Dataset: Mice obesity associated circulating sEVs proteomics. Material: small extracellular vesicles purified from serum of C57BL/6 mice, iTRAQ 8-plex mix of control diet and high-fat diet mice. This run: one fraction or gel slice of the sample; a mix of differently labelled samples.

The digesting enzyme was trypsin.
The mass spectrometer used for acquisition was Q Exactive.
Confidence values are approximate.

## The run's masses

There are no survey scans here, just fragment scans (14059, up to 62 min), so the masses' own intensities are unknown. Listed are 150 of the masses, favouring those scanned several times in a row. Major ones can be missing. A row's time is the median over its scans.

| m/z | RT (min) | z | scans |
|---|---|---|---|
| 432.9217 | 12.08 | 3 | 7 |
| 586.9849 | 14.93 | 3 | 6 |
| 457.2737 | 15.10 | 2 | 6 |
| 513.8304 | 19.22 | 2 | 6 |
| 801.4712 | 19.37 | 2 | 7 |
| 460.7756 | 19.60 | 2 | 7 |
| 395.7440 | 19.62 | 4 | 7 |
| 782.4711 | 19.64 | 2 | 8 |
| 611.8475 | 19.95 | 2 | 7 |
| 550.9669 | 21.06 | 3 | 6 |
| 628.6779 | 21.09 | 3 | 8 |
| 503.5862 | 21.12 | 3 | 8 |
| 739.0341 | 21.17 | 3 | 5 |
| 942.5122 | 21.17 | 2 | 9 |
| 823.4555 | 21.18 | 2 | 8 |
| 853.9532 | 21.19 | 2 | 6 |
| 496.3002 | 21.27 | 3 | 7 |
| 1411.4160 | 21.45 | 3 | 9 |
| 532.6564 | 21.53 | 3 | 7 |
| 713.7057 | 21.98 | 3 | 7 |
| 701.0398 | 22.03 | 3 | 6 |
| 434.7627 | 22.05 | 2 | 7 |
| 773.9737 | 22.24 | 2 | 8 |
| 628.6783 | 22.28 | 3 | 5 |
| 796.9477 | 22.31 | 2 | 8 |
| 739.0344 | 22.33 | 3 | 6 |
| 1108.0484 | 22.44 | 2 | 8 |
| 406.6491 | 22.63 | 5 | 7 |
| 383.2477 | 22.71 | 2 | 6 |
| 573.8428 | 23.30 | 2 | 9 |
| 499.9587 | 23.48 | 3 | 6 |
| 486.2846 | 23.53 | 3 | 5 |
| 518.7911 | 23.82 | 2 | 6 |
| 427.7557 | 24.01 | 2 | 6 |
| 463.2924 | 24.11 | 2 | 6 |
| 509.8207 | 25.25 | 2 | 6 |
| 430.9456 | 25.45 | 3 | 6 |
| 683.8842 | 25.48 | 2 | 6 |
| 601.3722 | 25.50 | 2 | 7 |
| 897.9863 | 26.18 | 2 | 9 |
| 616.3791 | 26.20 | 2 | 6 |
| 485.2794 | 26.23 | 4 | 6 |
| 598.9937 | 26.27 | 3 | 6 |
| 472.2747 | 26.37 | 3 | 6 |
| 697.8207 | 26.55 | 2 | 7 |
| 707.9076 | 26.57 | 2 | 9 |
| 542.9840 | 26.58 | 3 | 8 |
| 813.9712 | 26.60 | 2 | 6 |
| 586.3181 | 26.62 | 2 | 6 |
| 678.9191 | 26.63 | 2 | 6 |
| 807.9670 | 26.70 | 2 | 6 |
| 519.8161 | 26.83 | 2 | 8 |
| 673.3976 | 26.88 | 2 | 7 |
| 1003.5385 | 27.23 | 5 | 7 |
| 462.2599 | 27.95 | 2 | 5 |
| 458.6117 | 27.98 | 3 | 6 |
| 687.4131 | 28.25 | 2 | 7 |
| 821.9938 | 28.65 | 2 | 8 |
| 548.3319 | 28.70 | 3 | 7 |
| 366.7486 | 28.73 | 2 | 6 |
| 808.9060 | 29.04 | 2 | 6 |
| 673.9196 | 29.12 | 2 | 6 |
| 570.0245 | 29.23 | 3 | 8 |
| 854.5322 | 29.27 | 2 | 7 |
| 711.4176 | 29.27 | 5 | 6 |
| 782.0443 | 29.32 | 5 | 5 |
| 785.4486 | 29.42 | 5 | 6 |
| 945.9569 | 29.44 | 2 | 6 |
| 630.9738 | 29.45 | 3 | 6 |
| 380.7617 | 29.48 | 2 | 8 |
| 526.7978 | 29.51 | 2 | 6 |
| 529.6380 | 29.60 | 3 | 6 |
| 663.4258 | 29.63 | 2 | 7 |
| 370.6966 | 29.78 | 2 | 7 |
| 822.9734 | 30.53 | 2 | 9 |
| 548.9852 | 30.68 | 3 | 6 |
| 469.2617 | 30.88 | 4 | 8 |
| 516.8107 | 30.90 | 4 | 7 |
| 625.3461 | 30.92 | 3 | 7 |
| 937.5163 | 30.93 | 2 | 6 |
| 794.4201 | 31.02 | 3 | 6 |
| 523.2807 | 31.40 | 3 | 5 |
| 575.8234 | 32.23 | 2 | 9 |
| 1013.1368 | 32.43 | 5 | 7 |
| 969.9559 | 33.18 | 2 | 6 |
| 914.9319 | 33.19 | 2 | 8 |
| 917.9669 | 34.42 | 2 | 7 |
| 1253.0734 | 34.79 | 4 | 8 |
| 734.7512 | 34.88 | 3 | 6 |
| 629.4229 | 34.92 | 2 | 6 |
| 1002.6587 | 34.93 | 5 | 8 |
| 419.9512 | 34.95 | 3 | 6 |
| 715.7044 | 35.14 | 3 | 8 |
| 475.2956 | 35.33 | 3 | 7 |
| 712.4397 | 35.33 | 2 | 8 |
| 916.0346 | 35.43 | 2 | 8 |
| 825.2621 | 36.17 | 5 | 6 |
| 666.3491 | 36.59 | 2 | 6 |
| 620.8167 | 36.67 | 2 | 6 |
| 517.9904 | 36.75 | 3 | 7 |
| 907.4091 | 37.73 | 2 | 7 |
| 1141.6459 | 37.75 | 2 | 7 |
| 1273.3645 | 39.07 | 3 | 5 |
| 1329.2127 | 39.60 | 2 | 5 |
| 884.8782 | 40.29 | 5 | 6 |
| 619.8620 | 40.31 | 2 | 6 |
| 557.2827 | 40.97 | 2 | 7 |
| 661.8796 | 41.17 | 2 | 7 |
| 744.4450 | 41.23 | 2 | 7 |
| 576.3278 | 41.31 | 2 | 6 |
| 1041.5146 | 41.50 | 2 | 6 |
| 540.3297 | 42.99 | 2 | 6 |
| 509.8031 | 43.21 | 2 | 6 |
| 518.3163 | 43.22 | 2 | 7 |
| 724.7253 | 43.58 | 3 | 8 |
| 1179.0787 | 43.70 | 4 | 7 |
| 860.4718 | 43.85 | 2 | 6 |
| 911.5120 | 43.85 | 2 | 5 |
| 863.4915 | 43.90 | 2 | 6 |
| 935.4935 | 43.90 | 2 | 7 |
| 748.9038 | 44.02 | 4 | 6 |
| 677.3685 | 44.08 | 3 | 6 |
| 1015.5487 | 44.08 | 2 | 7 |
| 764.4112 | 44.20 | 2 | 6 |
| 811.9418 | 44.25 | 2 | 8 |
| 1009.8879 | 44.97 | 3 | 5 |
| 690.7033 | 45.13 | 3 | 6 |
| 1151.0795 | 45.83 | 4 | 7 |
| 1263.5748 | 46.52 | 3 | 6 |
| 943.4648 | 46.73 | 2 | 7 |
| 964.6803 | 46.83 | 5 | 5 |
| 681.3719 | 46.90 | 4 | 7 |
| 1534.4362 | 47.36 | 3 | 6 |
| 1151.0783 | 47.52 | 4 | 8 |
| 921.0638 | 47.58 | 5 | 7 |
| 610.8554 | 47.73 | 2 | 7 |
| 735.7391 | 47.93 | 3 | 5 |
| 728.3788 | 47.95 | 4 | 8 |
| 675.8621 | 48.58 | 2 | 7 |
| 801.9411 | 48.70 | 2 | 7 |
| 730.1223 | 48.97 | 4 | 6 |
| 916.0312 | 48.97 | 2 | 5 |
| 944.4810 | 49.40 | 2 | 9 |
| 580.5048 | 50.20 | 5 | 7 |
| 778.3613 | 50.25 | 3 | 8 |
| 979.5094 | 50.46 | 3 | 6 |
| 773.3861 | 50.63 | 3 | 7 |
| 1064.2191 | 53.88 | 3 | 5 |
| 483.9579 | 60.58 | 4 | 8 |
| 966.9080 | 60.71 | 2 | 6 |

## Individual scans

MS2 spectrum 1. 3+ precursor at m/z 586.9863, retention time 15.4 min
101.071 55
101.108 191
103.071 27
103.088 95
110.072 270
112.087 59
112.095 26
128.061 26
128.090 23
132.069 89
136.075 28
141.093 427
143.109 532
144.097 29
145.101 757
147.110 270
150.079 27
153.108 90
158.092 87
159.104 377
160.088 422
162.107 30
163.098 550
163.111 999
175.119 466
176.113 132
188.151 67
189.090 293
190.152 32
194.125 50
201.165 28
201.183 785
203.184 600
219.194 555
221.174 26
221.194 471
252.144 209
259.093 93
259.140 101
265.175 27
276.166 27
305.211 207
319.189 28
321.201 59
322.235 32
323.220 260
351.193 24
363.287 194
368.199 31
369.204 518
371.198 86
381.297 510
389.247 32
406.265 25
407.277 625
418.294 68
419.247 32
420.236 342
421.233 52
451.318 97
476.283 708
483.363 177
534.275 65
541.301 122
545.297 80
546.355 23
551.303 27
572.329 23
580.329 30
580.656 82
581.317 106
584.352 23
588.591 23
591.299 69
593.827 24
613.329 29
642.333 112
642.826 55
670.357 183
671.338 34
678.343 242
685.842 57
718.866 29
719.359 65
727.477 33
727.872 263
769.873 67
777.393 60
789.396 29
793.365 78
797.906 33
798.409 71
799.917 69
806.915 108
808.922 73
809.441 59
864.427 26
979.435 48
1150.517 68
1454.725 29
Assigned peaks: 175.119 [y1 +R], 276.166 [y2 +T], 389.247 [y3 +L], 476.283 [y4 +S], 591.299 [y5 +N[Deamidated]], 678.343 [y6 +S], 793.365 [y7 +D], 613.329 [y8 2+ +K[iTRAQ8plex]], 670.357 [y9 2+ +N], 420.236 [b1 +[iTRAQ8plex]-N[Deamidated]], 534.275 [b2 +N], 541.301 [b4 2+ +K[iTRAQ8plex]D], 642.333 [b6 2+ +SN[Deamidated]], 685.842 [b7 2+ +S], 158.092 [y1-NH3], 259.140 [y2-NH3], 581.317 [parent-NH3 3+], 112.087 [immonium R-NH3], 305.211 [tag ion]
Possible identities:
1. [iTRAQ8plex]-N[Deamidated]NK[iTRAQ8plex]DSN[Deamidated]SLTR	98%

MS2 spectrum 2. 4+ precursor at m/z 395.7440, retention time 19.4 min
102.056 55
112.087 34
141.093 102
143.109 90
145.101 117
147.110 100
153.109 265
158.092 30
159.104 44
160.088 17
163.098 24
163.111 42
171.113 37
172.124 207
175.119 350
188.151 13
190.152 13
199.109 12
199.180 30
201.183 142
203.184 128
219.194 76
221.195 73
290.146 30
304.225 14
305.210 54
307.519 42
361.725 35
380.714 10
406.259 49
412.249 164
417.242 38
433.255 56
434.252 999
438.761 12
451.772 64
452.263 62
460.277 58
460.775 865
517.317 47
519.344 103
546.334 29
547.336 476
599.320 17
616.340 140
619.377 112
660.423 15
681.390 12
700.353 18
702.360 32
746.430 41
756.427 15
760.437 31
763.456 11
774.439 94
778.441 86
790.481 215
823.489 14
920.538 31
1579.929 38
Assigned peaks: 175.119 [y1 +R], 290.146 [y2 +D], 361.725 [y3 2+ +K[iTRAQ8plex]], 823.489 [y4 +T], 412.249 [y4 2+], 920.538 [y5 +P], 460.775 [y5 2+], 307.519 [y5 3+], 517.317 [y6 2+ +L], 434.252 [b1 +[iTRAQ8plex]-E], 547.336 [b2 +L], 660.423 [b3 +L], 158.092 [y1-NH3], 451.772 [y5-H2O 2+], 452.263 [y5-NH3 2+], 406.259 [a1], 519.344 [a2], 790.481 [parent 2+], 171.113 [int. PT-CO], 199.109 [int. PT], 746.430 [int. PTK[iTRAQ8plex]D], 102.056 [immonium E], 112.087 [immonium R-NH3], 305.210 [tag ion]
Possible identities:
1. [iTRAQ8plex]-ELLPTK[iTRAQ8plex]DR	99%

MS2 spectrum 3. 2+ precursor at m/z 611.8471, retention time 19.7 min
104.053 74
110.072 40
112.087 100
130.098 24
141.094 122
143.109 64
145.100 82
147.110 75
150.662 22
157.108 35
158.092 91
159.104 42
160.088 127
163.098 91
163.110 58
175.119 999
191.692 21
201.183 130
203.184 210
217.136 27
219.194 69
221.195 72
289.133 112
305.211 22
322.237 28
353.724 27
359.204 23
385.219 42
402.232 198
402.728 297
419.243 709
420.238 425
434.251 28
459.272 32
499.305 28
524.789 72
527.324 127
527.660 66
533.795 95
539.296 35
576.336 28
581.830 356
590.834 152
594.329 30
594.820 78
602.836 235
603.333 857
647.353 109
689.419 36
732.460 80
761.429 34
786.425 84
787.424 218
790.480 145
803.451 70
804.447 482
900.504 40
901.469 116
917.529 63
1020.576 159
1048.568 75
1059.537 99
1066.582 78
Assigned peaks: 175.119 [y1 +R], 419.243 [y3 +LM], 647.353 [y5 +LD], 803.451 [y6 +R], 402.232 [y6 2+], 420.238 [b1 +[iTRAQ8plex]-D], 576.336 [b2 +R], 689.419 [b3 +L], 804.447 [b4 +D], 402.728 [b4 2+], 917.529 [b5 +L], 459.272 [b5 2+], 1048.568 [b6 +M], 524.789 [b6 2+], 157.108 [y1-H2O], 158.092 [y1-NH3], 289.133 [y2-NH3], 786.425 [y6-NH3], 787.424 [b4-NH3], 900.504 [b5-NH3], 1020.576 [a6], 602.836 [parent-H2O 2+], 603.333 [parent-NH3 2+], 385.219 [int. RLD], 104.053 [immonium M], 112.087 [immonium R-NH3], 305.211 [tag ion]
Possible identities:
1. [iTRAQ8plex]-DRLDLMR	95%

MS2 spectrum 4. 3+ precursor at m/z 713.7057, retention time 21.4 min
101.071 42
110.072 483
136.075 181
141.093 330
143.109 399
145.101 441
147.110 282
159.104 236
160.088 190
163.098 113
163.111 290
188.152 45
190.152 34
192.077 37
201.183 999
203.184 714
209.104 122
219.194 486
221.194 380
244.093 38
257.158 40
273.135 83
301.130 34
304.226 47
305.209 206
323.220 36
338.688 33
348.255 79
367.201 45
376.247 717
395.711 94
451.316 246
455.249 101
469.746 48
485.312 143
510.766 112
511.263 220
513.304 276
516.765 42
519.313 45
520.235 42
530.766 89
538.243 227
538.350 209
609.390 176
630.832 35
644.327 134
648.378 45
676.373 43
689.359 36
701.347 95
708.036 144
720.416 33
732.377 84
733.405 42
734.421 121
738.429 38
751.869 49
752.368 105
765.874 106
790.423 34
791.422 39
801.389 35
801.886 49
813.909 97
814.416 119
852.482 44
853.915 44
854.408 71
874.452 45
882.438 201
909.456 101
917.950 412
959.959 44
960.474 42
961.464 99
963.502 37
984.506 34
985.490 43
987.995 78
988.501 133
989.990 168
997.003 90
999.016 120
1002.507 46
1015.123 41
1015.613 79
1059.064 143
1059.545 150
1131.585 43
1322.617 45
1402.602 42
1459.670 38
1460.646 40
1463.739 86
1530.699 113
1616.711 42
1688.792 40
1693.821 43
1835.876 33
Assigned peaks: no assignments
Possible identities: no reliable match

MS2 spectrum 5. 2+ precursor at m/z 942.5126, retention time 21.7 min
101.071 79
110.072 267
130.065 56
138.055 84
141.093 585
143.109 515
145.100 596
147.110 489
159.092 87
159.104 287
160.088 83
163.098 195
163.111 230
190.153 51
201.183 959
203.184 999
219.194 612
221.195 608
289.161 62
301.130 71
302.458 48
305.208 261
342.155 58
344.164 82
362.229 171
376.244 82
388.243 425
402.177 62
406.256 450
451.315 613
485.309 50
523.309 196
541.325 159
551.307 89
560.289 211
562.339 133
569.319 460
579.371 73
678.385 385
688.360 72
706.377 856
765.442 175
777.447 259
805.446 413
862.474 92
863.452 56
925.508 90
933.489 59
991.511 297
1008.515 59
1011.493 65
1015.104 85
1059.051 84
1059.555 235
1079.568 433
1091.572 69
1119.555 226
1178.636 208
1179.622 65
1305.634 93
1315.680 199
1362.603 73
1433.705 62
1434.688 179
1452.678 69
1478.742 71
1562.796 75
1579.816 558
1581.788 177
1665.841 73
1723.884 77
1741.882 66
Assigned peaks: 451.315 [y1 +K[iTRAQ8plex]], 579.371 [y2 +Q], 765.442 [y3 +W], 1079.568 [y6 +GEQ], 1178.636 [y7 +V], 1315.680 [y8 +H], 1478.742 [y9 +Y], 406.256 [b1 +[iTRAQ8plex]-T], 569.319 [b2 +Y], 706.377 [b3 +H], 805.446 [b4 +V], 862.474 [b5 +G], 991.511 [b6 +E], 1119.555 [b7 +Q], 560.289 [b7 2+], 1305.634 [b8 +W], 1433.705 [b9 +Q], 562.339 [y2-NH3], 551.307 [b2-H2O], 688.360 [b3-H2O], 541.325 [a2], 678.385 [a3], 777.447 [a4], 1091.572 [a7], 933.489 [parent-H2O 2+], 101.071 [immonium Q], 110.072 [immonium H], 159.092 [immonium W], 305.208 [tag ion]
Possible identities:
1. [iTRAQ8plex]-TYHVGEQWQK[iTRAQ8plex]	99%

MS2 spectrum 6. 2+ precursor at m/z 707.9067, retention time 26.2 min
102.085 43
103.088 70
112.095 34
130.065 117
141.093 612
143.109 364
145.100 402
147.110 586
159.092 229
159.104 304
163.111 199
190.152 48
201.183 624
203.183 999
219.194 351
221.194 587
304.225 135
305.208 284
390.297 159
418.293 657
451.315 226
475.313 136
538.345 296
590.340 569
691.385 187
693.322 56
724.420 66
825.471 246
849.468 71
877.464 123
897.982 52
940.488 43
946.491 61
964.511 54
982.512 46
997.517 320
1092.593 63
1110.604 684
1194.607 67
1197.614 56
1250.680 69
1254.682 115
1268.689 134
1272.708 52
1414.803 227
Assigned peaks: 451.315 [y1 +K[iTRAQ8plex]], 538.345 [y2 +S], 724.420 [y3 +W], 825.471 [y4 +T], 940.488 [y5 +D], 997.517 [y6 +G], 418.293 [b1 +[iTRAQ8plex]-I], 475.313 [b2 +G], 590.340 [b3 +D], 691.385 [b4 +T], 877.464 [b5 +W], 946.491 [b6-H2O], 390.297 [a1], 849.468 [a5], 1414.803 [parent], 159.092 [immonium W], 305.208 [tag ion]
Possible identities:
1. [iTRAQ8plex]-IGDTWSK[iTRAQ8plex]	99%

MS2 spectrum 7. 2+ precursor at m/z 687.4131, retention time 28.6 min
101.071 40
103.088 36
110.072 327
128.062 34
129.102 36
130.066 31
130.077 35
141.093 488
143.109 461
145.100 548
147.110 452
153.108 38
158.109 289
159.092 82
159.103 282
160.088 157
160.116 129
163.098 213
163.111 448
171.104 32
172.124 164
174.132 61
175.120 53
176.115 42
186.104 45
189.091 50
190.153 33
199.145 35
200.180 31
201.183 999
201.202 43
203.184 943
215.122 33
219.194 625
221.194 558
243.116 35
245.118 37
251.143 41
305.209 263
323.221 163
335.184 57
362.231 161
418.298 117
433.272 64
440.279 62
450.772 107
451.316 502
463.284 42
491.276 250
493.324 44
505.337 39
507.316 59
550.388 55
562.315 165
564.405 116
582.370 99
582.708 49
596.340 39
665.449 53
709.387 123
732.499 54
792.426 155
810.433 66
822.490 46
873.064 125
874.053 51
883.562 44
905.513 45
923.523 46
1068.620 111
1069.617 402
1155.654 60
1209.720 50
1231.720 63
Assigned peaks: 451.316 [y1 +K[iTRAQ8plex]], 564.405 [y2 +L], 665.449 [y3 +T], 883.562 [y5 +AF], 362.231 [b1 +[iTRAQ8plex]-G], 491.276 [b2 +E], 562.315 [b3 +A], 709.387 [b4 +F], 810.433 [b5 +T], 923.523 [b6 +L], 433.272 [y5-H2O 2+], 792.426 [b5-H2O], 905.513 [b6-H2O], 463.284 [a2]
Possible identities:
1. [iTRAQ8plex]-GEAFTLK[iTRAQ8plex]	99%

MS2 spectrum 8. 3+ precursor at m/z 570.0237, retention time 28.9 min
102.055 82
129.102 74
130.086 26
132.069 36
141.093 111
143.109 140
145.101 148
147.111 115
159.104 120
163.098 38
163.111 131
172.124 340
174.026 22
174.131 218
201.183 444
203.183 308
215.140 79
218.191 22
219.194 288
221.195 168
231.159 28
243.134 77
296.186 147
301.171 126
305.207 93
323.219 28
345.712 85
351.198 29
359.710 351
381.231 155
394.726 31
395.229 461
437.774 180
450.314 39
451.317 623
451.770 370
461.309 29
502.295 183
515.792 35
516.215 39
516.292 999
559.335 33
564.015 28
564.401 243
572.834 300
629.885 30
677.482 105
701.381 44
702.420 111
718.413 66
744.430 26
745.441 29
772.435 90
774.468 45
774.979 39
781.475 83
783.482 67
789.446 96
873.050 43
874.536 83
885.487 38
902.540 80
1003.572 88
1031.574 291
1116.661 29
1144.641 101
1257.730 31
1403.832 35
Assigned peaks: 451.317 [y1 +K[iTRAQ8plex]], 564.401 [y2 +I], 677.482 [y3 +L], 461.309 [b1 +[iTRAQ8plex]-R], 231.159 [b1 2+], 718.413 [b3 +QE], 359.710 [b3 2+], 789.446 [b4 +A], 395.229 [b4 2+], 902.540 [b5 +L], 451.770 [b5 2+], 1031.574 [b6 +E], 516.292 [b6 2+], 572.834 [b7 2+ +L], 1257.730 [b8 +I], 701.381 [b3-NH3], 351.198 [b3-NH3 2+], 874.536 [a5], 564.015 [parent-H2O 3+], 215.140 [int. LE-CO], 243.134 [int. LE], 102.055 [immonium E]
Possible identities:
1. [iTRAQ8plex]-RQEALELIK[iTRAQ8plex]	99%

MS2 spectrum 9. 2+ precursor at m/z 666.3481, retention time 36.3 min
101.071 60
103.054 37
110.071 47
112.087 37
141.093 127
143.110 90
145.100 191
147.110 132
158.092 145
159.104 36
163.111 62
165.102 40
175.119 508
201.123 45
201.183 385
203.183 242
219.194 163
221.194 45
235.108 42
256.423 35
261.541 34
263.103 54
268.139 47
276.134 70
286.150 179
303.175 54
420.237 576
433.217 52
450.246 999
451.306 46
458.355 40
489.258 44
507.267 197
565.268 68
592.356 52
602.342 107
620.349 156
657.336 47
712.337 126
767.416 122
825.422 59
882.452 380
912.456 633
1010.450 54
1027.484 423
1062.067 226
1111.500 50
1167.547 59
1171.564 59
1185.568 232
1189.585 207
Assigned peaks: 175.119 [y1 +R], 303.175 [y2 +Q], 450.246 [y3 +F], 565.268 [y4 +D], 712.337 [y5 +F], 825.422 [y6 +L], 912.456 [y7 +S], 420.237 [b1 +[iTRAQ8plex]-N[Deamidated]], 507.267 [b2 +S], 620.349 [b3 +L], 767.416 [b4 +F], 882.452 [b5 +D], 158.092 [y1-NH3], 286.150 [y2-NH3], 433.217 [y3-NH3], 489.258 [b2-H2O], 602.342 [b3-H2O], 592.356 [a3], 657.336 [parent-H2O 2+], 201.123 [int. SL], 235.108 [int. FD-CO], 263.103 [int. FD], 276.134 [int. FQ], 101.071 [immonium Q], 112.087 [immonium R-NH3]
Possible identities:
1. [iTRAQ8plex]-N[Deamidated]SLFDFQR	99%

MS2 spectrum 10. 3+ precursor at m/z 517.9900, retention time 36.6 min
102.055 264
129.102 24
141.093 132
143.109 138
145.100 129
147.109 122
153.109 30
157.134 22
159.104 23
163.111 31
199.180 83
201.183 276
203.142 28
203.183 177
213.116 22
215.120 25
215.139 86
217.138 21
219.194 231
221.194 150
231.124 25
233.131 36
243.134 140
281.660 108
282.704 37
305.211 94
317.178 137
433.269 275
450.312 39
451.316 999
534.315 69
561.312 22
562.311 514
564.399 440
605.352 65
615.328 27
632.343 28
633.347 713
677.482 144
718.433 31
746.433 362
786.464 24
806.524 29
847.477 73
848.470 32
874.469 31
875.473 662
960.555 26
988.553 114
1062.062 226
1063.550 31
Relative to scan 8, the neutral mass is about 156.10 Da lighter. Recurring here: scan 8's y1, y2 and y3. Moved by the same mass: that scan's b3 to 562.311 (b2 here), b4 to 633.347 (b3 here), b5 to 746.433 (b4 here), b6 to 875.473 (b5 here).
Assigned peaks: 451.316 [y1 +K[iTRAQ8plex]], 564.399 [y2 +I], 282.704 [y2 2+], 677.482 [y3 +L], 806.524 [y4 +E], 433.269 [b1 +[iTRAQ8plex]-Q], 562.311 [b2 +E], 633.347 [b3 +A], 746.433 [b4 +L], 875.473 [b5 +E], 988.553 [b6 +L], 534.315 [a2], 605.352 [a3], 718.433 [a4], 847.477 [a5], 960.555 [a6], 215.139 [int. LE-CO], 243.134 [int. LE], 102.055 [immonium E], 305.211 [tag ion]
Possible identities:
1. [iTRAQ8plex]-QEALELIK[iTRAQ8plex]	99%

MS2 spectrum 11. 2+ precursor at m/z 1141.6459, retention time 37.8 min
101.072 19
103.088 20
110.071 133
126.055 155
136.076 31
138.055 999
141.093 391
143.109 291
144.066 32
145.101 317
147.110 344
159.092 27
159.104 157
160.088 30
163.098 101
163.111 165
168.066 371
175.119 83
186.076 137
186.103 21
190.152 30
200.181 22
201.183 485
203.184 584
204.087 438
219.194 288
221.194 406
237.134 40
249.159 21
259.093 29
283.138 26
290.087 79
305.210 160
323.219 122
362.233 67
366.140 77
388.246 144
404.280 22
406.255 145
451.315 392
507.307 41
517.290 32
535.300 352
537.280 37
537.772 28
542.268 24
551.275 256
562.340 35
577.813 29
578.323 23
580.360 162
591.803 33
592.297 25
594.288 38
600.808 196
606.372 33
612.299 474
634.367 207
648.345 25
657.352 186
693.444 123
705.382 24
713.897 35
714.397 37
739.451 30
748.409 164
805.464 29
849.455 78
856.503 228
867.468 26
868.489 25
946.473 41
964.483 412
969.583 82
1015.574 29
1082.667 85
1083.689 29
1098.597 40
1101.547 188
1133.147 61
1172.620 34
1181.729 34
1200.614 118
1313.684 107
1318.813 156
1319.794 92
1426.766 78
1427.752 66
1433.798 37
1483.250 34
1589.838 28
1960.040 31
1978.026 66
Assigned peaks: 451.315 [y1 +K[iTRAQ8plex]], 580.360 [y2 +E], 693.444 [y3 +I], 856.503 [y4 +Y], 969.583 [y5 +I], 1082.667 [y6 +L], 1181.729 [y7 +V], 1318.813 [y8 +H], 1433.798 [y9 +N[Deamidated]], 406.255 [b1 +[iTRAQ8plex]-T], 535.300 [b2 +E], 634.367 [b3 +V], 748.409 [b4 +N], 849.455 [b5 +T], 964.483 [b6 +N[Deamidated]], 1101.547 [b7 +H], 551.275 [b7 2+], 1200.614 [b8 +V], 600.808 [b8 2+], 1313.684 [b9 +L], 657.352 [b9 2+], 1426.766 [b10 +I], 713.897 [b10 2+], 1589.838 [b11 +Y], 562.340 [y2-H2O], 517.290 [b2-H2O], 946.473 [b6-H2O], 542.268 [b7-H2O 2+], 591.803 [b8-H2O 2+], 592.297 [b8-NH3 2+], 648.345 [b9-H2O 2+], 705.382 [b10-NH3 2+], 507.307 [a2], 606.372 [a3], 1172.620 [a8], 110.071 [immonium H], 136.076 [immonium Y], 305.210 [tag ion], 714.397 [b10 2+ M+1]
Possible identities:
1. [iTRAQ8plex]-TEVNTN[Deamidated]HVLIYIEK[iTRAQ8plex]	99%

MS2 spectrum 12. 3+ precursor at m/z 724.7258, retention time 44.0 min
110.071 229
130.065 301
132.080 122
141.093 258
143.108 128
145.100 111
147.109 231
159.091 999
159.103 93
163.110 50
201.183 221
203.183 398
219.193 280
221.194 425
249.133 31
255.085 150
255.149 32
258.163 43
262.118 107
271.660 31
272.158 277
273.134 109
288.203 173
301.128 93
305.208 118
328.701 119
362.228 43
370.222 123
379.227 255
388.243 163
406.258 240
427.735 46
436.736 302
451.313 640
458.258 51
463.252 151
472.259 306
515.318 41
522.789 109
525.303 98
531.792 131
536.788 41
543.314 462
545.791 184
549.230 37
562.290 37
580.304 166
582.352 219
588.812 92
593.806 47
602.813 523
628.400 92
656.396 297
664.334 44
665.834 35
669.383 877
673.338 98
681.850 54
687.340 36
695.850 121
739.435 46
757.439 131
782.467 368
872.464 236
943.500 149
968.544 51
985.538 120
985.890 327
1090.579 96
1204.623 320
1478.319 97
Assigned peaks: 451.313 [y1 +K[iTRAQ8plex]], 582.352 [y2 +M], 669.383 [y3 +S], 782.467 [y4 +L], 968.544 [y5 +W], 406.258 [b1 +[iTRAQ8plex]-T], 543.314 [b2 +H], 272.158 [b2 2+], 656.396 [b3 +I], 328.701 [b3 2+], 757.439 [b4 +T], 379.227 [b4 2+], 872.464 [b5 +N[Deamidated]], 436.736 [b5 2+], 943.500 [b6 +A], 472.259 [b6 2+], 1090.579 [b7 +F], 545.791 [b7 2+], 1204.623 [b8 +N], 602.813 [b8 2+], 695.850 [b9 2+ +W], 525.303 [b2-H2O], 739.435 [b4-H2O], 370.222 [b4-H2O 2+], 427.735 [b5-H2O 2+], 463.252 [b6-H2O 2+], 536.788 [b7-H2O 2+], 593.806 [b8-H2O 2+], 687.340 [b9-NH3 2+], 515.318 [a2], 628.400 [a3], 262.118 [int. FN], 273.134 [int. NW-CO], 301.128 [int. NW], 110.071 [immonium H], 159.091 [immonium W], 305.208 [tag ion]
Possible identities:
1. [iTRAQ8plex]-THITN[Deamidated]AFNWLSMK[iTRAQ8plex]	99%

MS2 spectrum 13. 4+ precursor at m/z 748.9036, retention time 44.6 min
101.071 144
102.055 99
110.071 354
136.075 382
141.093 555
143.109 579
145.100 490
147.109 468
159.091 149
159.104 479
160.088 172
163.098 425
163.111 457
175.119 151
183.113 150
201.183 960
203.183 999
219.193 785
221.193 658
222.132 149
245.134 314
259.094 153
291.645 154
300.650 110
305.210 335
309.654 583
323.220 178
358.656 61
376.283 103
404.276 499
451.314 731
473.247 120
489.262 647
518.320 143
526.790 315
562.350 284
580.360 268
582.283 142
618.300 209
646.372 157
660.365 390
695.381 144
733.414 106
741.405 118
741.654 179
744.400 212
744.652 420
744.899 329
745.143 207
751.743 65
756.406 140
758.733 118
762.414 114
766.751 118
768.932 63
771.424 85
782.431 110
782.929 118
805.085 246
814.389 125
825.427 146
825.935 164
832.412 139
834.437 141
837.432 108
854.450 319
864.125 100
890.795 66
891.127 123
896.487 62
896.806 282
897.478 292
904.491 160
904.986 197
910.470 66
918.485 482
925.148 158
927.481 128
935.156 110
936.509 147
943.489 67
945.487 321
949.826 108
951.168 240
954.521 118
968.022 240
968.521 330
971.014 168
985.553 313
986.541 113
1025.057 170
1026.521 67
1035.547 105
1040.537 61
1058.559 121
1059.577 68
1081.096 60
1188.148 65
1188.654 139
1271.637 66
Assigned peaks: 451.314 [y1 +K[iTRAQ8plex]], 618.300 [y2 +E[Cation:Ca]], 309.654 [y2 2+], 832.412 [y4 +VD], 945.487 [y5 +L], 473.247 [y5 2+], 1058.559 [y6 +L], 837.432 [y12 2+], 971.014 [y15 2+ +PGL], 404.276 [b1 +[iTRAQ8plex]-V], 518.320 [b2 +N], 733.414 [b4 +TN], 896.487 [b5 +Y], 526.790 [b6 2+ +R], 660.365 [b9 2+ +PGL], 782.431 [b11 2+ +PF], 825.935 [b12 2+ +S], 854.450 [b13 2+ +G], 918.485 [b14 2+ +Q], 968.022 [b15 2+ +V], 1081.096 [b17 2+ +LL], 1188.148 [b19 2+ +VD], 1271.637 [b20 2+ +E[Cation:Ca]], 300.650 [y2-H2O 2+], 358.656 [y3-NH3 2+], 814.389 [y4-H2O], 927.481 [y5-H2O], 1040.537 [y16-NH3 2+], 1035.547 [b6-NH3], 1188.654 [b8-H2O], 376.283 [a1], 744.400 [parent-H2O 4+], 744.652 [parent-NH3 4+], 101.071 [immonium Q], 136.075 [immonium Y], 305.210 [tag ion], 744.899 [parent-NH3 4+ M+1], 745.143 [parent-NH3 4+ M+2], 782.929 [b11 2+ M+1], 968.521 [b15 2+ M+1]
Possible identities:
1. [iTRAQ8plex]-VNTNYRPGLPFSGQVLLVDEK[iTRAQ8plex] with a calcium ion in place of two protons (+37.947 Da) (unlocalised)	90%

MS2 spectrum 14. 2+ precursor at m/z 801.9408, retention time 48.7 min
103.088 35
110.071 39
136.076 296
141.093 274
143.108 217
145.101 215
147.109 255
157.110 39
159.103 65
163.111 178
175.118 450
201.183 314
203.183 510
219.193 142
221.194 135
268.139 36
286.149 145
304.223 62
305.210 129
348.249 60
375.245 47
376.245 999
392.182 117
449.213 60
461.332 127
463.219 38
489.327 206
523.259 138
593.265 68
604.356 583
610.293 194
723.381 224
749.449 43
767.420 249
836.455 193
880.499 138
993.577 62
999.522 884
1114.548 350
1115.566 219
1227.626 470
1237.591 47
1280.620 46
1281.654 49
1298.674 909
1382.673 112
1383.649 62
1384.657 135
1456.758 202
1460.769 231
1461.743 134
Assigned peaks: 175.118 [y1 +R], 523.259 [y4 +GYQ], 610.293 [y5 +S], 723.381 [y6 +I], 836.455 [y7 +L], 999.522 [y8 +Y], 1114.548 [y9 +N[Deamidated]], 1227.626 [y10 +I], 376.245 [b1 +[iTRAQ8plex]-A], 489.327 [b2 +I], 604.356 [b3 +N[Deamidated]], 767.420 [b4 +Y], 880.499 [b5 +L], 993.577 [b6 +I], 286.149 [y2-NH3], 449.213 [y3-NH3], 593.265 [y5-NH3], 348.249 [a1], 461.332 [a2], 392.182 [int. IN[Deamidated]Y], 136.076 [immonium Y], 305.210 [tag ion]
Possible identities:
1. [iTRAQ8plex]-AIN[Deamidated]YLISGYQR	99%

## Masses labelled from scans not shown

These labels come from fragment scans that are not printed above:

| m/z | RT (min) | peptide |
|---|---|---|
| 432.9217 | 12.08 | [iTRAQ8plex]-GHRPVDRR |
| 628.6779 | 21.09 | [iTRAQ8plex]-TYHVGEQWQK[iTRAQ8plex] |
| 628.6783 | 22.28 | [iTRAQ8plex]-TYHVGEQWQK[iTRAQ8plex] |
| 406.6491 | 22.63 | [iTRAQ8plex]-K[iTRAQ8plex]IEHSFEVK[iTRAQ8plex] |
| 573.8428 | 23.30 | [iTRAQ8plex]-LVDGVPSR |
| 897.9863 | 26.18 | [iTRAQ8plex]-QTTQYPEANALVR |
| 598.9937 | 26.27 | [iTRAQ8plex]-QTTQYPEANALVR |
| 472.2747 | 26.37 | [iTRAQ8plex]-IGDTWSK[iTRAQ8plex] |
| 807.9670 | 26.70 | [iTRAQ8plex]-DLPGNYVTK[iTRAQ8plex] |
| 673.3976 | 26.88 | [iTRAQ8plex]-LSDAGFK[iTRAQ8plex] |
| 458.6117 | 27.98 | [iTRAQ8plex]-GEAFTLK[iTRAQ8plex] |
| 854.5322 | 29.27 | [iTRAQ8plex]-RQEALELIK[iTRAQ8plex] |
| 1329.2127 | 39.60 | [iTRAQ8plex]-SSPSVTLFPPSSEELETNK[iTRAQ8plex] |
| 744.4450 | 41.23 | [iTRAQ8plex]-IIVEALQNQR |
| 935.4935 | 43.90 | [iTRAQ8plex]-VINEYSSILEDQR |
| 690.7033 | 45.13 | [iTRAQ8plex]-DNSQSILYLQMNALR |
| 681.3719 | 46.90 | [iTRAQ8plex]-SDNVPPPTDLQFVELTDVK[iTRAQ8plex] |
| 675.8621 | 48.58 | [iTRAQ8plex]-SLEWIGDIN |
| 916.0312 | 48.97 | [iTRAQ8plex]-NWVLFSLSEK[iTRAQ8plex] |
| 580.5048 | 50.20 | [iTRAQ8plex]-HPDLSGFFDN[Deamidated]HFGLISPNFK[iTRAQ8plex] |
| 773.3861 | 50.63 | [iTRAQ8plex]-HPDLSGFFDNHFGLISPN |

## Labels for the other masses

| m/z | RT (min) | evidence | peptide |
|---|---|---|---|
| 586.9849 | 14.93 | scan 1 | [iTRAQ8plex]-N[Deamidated]NK[iTRAQ8plex]DSN[Deamidated]SLTR |
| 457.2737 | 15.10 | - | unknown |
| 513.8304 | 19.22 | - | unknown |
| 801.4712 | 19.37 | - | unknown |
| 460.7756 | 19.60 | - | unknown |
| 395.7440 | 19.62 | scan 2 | [iTRAQ8plex]-ELLPTK[iTRAQ8plex]DR |
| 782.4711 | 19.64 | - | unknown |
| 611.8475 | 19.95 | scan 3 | [iTRAQ8plex]-DRLDLMR |
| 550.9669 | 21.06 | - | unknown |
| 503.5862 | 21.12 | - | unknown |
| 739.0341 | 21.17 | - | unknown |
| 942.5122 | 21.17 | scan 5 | [iTRAQ8plex]-TYHVGEQWQK[iTRAQ8plex] |
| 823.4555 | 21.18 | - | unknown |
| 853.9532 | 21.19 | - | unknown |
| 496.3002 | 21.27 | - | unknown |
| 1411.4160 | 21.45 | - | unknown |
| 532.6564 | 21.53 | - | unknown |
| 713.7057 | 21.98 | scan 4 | unknown |
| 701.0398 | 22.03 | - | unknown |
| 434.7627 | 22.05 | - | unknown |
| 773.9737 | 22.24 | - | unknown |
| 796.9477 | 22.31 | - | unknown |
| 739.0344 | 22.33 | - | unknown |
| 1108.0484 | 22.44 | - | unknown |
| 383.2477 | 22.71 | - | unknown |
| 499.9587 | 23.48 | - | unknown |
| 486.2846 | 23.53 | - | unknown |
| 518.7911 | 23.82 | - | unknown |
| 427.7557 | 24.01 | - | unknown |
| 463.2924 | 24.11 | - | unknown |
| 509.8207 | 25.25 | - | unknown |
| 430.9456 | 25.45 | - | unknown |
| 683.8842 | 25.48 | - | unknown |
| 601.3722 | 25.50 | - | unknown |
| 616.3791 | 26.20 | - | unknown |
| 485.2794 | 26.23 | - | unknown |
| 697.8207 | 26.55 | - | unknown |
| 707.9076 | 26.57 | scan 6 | [iTRAQ8plex]-IGDTWSK[iTRAQ8plex] |
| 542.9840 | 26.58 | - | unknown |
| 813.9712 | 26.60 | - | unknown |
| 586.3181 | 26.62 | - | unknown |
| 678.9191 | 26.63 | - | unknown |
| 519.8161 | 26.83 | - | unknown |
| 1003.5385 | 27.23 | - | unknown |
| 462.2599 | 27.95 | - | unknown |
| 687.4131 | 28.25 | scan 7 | [iTRAQ8plex]-GEAFTLK[iTRAQ8plex] |
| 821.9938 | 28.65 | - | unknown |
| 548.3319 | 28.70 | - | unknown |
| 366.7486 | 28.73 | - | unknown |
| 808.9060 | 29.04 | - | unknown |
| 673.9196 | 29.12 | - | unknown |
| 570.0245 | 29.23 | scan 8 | [iTRAQ8plex]-RQEALELIK[iTRAQ8plex] |
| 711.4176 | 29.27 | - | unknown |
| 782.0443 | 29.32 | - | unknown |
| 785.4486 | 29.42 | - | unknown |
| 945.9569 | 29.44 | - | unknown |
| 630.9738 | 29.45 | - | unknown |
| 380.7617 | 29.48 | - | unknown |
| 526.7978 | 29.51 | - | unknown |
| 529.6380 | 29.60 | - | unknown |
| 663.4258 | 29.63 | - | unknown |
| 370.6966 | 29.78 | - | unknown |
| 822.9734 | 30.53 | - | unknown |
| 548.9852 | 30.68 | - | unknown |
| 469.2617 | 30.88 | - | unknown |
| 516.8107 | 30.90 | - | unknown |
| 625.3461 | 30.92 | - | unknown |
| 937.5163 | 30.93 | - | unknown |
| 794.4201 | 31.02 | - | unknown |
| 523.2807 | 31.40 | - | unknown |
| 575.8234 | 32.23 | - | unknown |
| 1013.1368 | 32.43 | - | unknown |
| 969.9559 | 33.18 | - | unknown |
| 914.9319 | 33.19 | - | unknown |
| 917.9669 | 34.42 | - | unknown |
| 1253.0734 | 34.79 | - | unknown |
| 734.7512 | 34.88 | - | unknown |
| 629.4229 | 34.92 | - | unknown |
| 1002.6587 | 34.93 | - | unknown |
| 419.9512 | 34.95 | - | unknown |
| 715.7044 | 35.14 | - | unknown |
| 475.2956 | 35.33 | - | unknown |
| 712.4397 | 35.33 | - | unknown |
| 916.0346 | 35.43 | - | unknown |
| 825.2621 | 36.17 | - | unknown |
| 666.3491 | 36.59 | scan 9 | [iTRAQ8plex]-N[Deamidated]SLFDFQR |
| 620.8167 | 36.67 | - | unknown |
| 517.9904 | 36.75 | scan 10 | [iTRAQ8plex]-QEALELIK[iTRAQ8plex] |
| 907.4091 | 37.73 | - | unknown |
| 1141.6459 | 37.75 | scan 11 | [iTRAQ8plex]-TEVNTN[Deamidated]HVLIYIEK[iTRAQ8plex] |
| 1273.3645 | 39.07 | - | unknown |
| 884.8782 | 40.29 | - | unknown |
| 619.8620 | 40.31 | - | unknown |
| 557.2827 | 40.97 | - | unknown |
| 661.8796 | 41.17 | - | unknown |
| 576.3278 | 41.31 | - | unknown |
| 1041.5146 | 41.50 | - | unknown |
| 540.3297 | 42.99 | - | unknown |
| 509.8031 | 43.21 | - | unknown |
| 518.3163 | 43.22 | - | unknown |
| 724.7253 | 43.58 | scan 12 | [iTRAQ8plex]-THITN[Deamidated]AFNWLSMK[iTRAQ8plex] |
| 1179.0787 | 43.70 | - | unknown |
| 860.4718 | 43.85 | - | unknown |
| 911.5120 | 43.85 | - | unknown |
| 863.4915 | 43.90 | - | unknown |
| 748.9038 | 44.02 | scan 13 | [iTRAQ8plex]-VNTNYRPGLPFSGQVLLVDEK[iTRAQ8plex] plus a calcium ion in place of two protons (+37.947 Da), site not determined |
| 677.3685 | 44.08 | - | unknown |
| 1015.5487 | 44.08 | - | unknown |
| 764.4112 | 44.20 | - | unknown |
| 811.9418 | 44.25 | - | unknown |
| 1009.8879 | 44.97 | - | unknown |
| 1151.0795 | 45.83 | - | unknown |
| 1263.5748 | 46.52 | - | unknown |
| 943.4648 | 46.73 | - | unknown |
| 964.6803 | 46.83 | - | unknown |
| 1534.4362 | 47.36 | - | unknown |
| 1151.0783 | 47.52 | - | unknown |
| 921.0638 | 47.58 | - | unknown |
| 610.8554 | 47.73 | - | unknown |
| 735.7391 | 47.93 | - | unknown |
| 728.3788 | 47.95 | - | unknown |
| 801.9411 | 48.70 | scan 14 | [iTRAQ8plex]-AIN[Deamidated]YLISGYQR |
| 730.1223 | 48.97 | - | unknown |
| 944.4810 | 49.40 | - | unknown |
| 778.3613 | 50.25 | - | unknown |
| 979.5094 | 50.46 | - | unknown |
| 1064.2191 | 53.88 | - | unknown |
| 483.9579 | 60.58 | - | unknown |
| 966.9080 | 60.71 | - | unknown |